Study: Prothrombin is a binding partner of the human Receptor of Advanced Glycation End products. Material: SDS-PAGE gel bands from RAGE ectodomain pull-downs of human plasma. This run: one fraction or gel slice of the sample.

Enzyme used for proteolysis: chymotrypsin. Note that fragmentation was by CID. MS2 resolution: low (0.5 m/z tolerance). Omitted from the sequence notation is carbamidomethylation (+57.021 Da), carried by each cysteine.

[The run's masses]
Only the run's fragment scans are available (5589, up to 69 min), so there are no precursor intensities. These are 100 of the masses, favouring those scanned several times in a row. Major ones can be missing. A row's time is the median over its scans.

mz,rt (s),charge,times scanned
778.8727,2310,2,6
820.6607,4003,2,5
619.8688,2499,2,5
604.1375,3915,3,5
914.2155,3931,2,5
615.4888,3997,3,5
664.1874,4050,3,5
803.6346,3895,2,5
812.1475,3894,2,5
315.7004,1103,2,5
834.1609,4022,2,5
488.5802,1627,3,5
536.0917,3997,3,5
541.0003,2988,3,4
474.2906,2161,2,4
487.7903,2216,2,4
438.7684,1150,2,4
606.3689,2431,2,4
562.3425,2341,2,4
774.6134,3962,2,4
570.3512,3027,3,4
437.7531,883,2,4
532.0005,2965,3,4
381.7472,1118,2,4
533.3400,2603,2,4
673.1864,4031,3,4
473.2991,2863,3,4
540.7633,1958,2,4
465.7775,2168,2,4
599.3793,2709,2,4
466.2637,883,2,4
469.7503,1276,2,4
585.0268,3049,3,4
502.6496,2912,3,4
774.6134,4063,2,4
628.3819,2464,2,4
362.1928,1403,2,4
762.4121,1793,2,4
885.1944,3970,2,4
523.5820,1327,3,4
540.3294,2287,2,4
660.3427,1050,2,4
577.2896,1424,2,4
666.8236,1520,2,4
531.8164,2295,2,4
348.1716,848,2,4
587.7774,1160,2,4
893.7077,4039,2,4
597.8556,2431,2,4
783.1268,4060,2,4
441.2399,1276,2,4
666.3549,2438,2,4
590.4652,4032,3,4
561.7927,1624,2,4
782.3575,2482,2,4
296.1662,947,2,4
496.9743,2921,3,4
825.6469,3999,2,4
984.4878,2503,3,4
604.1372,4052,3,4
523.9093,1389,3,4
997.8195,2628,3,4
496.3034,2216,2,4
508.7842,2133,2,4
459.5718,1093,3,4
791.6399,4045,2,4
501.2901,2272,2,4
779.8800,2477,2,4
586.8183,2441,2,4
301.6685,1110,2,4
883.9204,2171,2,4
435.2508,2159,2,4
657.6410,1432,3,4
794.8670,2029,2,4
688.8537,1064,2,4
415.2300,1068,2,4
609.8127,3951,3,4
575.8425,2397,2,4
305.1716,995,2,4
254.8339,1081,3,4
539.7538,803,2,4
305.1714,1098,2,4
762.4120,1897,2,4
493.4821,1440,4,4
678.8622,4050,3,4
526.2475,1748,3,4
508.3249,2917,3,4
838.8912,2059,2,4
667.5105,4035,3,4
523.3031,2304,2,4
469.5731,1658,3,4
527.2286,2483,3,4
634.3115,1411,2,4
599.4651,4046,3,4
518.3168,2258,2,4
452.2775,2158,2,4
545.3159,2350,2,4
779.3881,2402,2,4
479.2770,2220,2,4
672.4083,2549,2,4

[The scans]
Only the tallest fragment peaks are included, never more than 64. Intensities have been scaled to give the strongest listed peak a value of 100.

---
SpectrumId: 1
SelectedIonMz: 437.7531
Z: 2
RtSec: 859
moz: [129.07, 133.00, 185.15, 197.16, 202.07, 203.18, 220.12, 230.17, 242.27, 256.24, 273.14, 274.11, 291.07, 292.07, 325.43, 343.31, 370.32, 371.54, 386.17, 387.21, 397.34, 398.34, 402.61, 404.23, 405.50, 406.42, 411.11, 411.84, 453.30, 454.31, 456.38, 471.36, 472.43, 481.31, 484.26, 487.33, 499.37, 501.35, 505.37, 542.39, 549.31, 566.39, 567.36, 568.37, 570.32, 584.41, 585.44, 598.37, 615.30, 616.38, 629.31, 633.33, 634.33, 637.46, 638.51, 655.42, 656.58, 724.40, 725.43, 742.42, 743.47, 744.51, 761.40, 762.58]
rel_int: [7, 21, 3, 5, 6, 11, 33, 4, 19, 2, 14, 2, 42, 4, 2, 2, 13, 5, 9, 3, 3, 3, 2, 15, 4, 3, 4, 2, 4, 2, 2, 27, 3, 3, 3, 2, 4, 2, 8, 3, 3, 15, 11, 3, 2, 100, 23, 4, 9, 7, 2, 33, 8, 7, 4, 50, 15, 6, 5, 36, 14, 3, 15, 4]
Labelled peaks: 133.00 -> y1+, 202.07 -> y2-H2O+, 203.18 -> y2-NH3+, 220.12 -> y2+, 242.27 -> b2+, 273.14 -> y3-H2O+, 291.07 -> y3+, 370.32 -> b3+, 386.17 -> y4-H2O+, 404.23 -> y4+, 453.30 -> b4-H2O+, 471.36 -> b4+, 472.43 -> b4+ 13C, 487.33 -> y5-H2O+, 505.37 -> y5+, 566.39 -> b5-H2O+, 584.41 -> b5+, 585.44 -> b5+ 13C, 615.30 -> y6-H2O+, 633.33 -> y6+, 634.33 -> y6+ 13C, 637.46 -> b6-H2O+, 655.42 -> b6+, 656.58 -> b6+ 13C, 724.40 -> b7-H2O+, 742.42 -> b7+, 761.40 -> y7+, 762.58 -> y7+ 13C
Candidates:
1. IKQTIASN | 99%

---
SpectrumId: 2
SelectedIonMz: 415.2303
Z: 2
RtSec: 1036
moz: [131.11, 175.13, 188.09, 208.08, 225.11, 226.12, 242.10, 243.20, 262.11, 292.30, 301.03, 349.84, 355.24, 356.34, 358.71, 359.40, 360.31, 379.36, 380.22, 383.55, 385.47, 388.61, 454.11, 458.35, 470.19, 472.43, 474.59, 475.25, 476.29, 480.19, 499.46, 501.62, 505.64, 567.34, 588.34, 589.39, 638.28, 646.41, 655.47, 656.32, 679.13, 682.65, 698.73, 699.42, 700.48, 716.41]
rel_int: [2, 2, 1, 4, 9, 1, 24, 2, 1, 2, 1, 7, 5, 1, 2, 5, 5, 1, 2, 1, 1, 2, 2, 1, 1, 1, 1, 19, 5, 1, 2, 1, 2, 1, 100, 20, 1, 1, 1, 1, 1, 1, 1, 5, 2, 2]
Labelled peaks: 225.11 -> b2-NH3+, 242.10 -> b2+, 349.84 -> y6-H2O++, 355.24 -> b3+, 356.34 -> b3+ 13C, 358.71 -> y6++, 475.25 -> y4+, 476.29 -> y4+ 13C, 588.34 -> y5+, 589.39 -> y5+ 13C, 699.42 -> y6-NH3+, 700.48 -> y6-NH3+ 13C
Candidates:
1. LQIDNAR | 99%

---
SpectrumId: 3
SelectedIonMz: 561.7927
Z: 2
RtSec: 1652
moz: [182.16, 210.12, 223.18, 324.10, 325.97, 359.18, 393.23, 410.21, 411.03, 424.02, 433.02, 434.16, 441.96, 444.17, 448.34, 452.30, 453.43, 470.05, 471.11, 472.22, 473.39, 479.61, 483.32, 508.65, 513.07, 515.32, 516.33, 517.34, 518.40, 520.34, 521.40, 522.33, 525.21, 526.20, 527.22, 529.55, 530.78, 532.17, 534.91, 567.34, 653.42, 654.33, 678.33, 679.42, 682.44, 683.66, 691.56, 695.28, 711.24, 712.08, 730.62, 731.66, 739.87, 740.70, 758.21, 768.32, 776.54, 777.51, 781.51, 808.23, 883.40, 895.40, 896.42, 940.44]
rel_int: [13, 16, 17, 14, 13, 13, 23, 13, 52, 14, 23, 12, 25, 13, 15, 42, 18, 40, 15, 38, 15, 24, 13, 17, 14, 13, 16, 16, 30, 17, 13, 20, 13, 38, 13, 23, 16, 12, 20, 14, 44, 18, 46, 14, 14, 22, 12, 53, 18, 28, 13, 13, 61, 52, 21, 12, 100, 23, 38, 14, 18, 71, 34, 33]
Labelled peaks: 210.12 -> b2-H2O+, 223.18 -> y2+, 324.10 -> y3+, 410.21 -> b4-H2O+, 448.34 -> y8++, 452.30 -> y4+, 567.34 -> y5+, 695.28 -> y6+, 808.23 -> y7+, 883.40 -> b8-NH3+, 895.40 -> y8+, 896.42 -> y8+ 13C
Candidates:
1. QVSLQDKTGF | 99%

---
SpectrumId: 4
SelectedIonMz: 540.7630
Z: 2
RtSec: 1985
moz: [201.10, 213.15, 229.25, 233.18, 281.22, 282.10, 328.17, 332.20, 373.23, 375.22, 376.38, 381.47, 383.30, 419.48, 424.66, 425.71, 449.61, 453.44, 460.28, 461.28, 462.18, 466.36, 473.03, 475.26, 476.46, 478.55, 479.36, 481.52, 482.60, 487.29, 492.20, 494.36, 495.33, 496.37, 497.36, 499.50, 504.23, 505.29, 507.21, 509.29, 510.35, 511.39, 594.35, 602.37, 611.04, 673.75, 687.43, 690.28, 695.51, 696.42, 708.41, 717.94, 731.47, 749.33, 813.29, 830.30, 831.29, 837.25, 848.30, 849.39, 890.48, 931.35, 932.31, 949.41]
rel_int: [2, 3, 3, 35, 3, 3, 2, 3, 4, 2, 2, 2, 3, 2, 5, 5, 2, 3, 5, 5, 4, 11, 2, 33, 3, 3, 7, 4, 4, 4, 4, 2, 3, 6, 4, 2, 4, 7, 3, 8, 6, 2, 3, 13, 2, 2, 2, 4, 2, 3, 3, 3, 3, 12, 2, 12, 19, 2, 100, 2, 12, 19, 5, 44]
Labelled peaks: 233.18 -> y2+, 332.20 -> y3+, 373.23 -> b4+, 461.28 -> y4-H2O+, 479.36 -> y4+, 487.29 -> b5+, 594.35 -> y5+, 602.37 -> b6+, 708.41 -> y6+, 749.33 -> b7+, 830.30 -> b8-H2O+, 831.29 -> b8-NH3+, 848.30 -> b8+, 849.39 -> b8+ 13C, 890.48 -> y8-H2O+, 931.35 -> b9-H2O+, 932.31 -> b9-H2O+ 13C, 949.41 -> b9+
Candidates:
1. TAAENDFVTL | 99%

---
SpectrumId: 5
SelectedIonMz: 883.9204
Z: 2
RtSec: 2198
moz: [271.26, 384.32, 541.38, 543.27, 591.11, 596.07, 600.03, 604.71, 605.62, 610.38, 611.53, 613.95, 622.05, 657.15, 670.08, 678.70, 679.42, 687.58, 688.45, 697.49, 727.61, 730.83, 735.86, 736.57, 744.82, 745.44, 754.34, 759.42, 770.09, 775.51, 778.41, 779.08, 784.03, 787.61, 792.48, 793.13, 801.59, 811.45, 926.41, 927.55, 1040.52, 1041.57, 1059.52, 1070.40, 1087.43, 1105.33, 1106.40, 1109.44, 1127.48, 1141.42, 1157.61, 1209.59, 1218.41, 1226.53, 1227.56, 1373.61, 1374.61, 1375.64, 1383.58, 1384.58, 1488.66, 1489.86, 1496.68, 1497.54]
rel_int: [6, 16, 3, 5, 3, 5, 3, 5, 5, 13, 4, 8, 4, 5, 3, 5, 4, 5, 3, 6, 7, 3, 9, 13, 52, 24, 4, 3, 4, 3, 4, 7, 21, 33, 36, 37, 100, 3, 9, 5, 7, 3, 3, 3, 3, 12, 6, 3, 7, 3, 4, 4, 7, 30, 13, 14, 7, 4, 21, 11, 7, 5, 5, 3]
Labelled peaks: 271.26 -> b2+, 384.32 -> b3+, 541.38 -> y4+, 610.38 -> b5+, 611.53 -> b5+ 13C, 613.95 -> b12++, 679.42 -> b6-H2O+, 697.49 -> b6+, 735.86 -> b14-H2O++, 744.82 -> b14++, 754.34 -> b7+, 792.48 -> b15-H2O++, 801.59 -> b15++, 811.45 -> b8+, 926.41 -> b9+, 927.55 -> b9+ 13C, 1040.52 -> b10+, 1041.57 -> b10+ 13C, 1070.40 -> y10+, 1109.44 -> b11-H2O+, 1127.48 -> b11+, 1157.61 -> y11+, 1209.59 -> b12-NH3+, 1226.53 -> b12+, 1227.56 -> b12+ 13C, 1373.61 -> b13+, 1374.61 -> b13+ 13C, 1383.58 -> y13+, 1384.58 -> y13+ 13C, 1488.66 -> b14+, 1489.86 -> b14+ 13C, 1496.68 -> y14+, 1497.54 -> y14+ 13C
Candidates:
1. NRIPESGGDNSVFDIF | 99%

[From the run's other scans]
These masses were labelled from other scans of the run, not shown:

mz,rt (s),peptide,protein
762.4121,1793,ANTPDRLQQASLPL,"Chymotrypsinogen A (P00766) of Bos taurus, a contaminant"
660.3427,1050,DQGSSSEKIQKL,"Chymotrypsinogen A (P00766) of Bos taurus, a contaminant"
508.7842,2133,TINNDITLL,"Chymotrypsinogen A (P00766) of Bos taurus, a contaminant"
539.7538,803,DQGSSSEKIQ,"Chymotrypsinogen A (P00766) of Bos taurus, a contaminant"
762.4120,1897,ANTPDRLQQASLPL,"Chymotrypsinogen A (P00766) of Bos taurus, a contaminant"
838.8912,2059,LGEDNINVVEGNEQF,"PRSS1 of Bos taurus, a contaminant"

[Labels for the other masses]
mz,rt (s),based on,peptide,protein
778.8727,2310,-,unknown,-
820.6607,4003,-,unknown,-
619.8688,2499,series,"probably a PEG-type polymer or detergent, in a series with steps of C2H4O",-
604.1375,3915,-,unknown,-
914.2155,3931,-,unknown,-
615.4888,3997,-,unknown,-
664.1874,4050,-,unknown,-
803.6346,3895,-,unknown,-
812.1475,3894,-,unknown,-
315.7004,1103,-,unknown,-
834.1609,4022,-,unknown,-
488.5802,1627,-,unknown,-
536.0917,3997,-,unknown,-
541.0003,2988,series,"probably a PEG-type polymer or detergent, in a series with steps of C2H4O",-
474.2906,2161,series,"probably a PEG-type polymer or detergent, in a series with steps of C2H4O",-
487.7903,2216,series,"probably a PEG-type polymer or detergent, in a series with steps of C2H4O",-
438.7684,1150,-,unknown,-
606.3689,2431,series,"probably a PEG-type polymer or detergent, in a series with steps of C2H4O",-
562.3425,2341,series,"probably a PEG-type polymer or detergent, in a series with steps of C2H4O",-
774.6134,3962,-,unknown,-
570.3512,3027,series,"probably a PEG-type polymer or detergent, in a series with steps of C2H4O",-
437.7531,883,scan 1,IKQTIASN,"PRSS1 of Bos taurus, a contaminant"
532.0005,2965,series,"probably a PEG-type polymer or detergent, in a series with steps of C2H4O",-
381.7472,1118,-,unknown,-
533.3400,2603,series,"probably a PEG-type polymer or detergent, in a series with steps of C2H4O",-
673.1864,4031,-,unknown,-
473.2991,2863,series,"probably a PEG-type polymer or detergent, in a series with steps of C2H4O",-
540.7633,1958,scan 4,TAAENDFVTL,"KRT2 (or a close relative), a contaminant"
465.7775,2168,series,"probably a PEG-type polymer or detergent, in a series with steps of C2H4O",-
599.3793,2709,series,"probably a PEG-type polymer or detergent, in a series with steps of C2H4O",-
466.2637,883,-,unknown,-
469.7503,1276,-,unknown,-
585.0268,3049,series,"probably a PEG-type polymer or detergent, in a series with steps of C2H4O",-
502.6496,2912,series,"probably a PEG-type polymer or detergent, in a series with steps of C2H4O",-
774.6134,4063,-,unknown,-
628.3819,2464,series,"probably a PEG-type polymer or detergent, in a series with steps of C2H4O",-
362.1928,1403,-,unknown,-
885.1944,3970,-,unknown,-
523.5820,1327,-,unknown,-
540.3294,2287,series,"probably a PEG-type polymer or detergent, in a series with steps of C2H4O",-
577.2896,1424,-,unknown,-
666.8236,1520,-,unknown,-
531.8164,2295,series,"probably a PEG-type polymer or detergent, in a series with steps of C2H4O",-
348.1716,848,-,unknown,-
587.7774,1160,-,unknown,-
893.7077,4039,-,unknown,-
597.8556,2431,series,"probably a PEG-type polymer or detergent, in a series with steps of C2H4O",-
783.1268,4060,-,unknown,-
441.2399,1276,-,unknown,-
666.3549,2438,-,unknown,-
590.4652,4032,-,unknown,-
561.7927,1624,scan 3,QVSLQDKTGF,"Chymotrypsinogen A (P00766) of Bos taurus (or a close relative), a contaminant"
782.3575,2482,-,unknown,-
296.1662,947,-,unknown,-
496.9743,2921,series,"probably a PEG-type polymer or detergent, in a series with steps of C2H4O",-
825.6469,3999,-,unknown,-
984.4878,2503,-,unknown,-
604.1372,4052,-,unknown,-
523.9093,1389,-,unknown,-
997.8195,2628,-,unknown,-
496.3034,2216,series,"probably a PEG-type polymer or detergent, in a series with steps of C2H4O",-
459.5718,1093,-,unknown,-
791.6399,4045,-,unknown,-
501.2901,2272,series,"probably a PEG-type polymer or detergent, in a series with steps of C2H4O",-
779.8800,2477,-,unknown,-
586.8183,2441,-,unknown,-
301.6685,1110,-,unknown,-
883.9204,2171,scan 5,NRIPESGGDNSVFDIF,THBS1
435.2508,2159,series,"probably a PEG-type polymer or detergent, in a series with steps of C2H4O",-
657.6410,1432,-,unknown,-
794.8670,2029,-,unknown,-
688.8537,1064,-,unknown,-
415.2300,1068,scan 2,LQIDNAR,"KRT10 (or a close relative), a contaminant"
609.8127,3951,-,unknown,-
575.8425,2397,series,"probably a PEG-type polymer or detergent, in a series with steps of C2H4O",-
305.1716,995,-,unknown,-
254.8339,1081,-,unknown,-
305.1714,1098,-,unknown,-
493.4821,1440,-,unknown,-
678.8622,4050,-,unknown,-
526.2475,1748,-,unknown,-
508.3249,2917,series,"probably a PEG-type polymer or detergent, in a series with steps of C2H4O",-
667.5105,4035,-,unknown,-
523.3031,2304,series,"probably a PEG-type polymer or detergent, in a series with steps of C2H4O",-
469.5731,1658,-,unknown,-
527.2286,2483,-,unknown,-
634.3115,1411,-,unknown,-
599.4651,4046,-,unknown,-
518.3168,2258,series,"probably a PEG-type polymer or detergent, in a series with steps of C2H4O",-
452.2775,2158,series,"probably a PEG-type polymer or detergent, in a series with steps of C2H4O",-
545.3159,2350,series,"probably a PEG-type polymer or detergent, in a series with steps of C2H4O",-
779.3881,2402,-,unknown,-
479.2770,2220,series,"probably a PEG-type polymer or detergent, in a series with steps of C2H4O",-
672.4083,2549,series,"probably a PEG-type polymer or detergent, in a series with steps of C2H4O",-

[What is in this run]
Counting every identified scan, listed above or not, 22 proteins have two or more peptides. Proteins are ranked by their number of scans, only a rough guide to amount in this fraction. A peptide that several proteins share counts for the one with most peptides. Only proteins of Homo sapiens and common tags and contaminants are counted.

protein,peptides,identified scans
"Chymotrypsinogen A (P00766, Bos taurus), a common contaminant",63,157
"Thrombospondin-1 (THBS1, P07996)",70,140
"Apolipoprotein B-100 (APOB, P04114)",60,98
"Serine protease 1 (PRSS1, P00760, Bos taurus), a common contaminant",31,73
"Keratin, type II cytoskeletal 1 (KRT1, P04264), a common contaminant",30,57
"Keratin, type I cytoskeletal 10 (KRT10, P13645), a common contaminant",26,50
"Cartilage oligomeric matrix protein (COMP, P49747)",14,30
"Immunoglobulin heavy constant mu (IGHM, P01871)",14,26
"Keratin, type I cytoskeletal 9 (KRT9, P35527), a common contaminant",15,25
"Albumin (ALB, P02768)",10,20
"Prothrombin (F2, P00734)",9,18
"Alpha-2-macroglobulin (A2M, P01023)",9,16
"Advanced glycosylation end product-specific receptor (AGER, Q15109)",7,12
"Keratin, type II cytoskeletal 2 epidermal (KRT2, P35908), a common contaminant",7,11
"Coagulation factor V (F5, P12259)",6,11
"Complement C4-A (C4A, P0C0L4) (or a close relative)",5,9
"C4b-binding protein alpha chain (C4BPA, P04003)",5,9
"Streptavidin (P22629, Streptomyces avidinii), a common contaminant",4,7
"Thrombospondin-4 (THBS4, P35443)",3,7
"Inter-alpha-trypsin inhibitor heavy chain H3 (ITIH3, Q06033)",4,5
Immunoglobulin gamma-1 heavy chain (P0DOX5) (or a close relative),3,4
"Immunoglobulin heavy constant alpha 1 (IGHA1, P01876)",2,4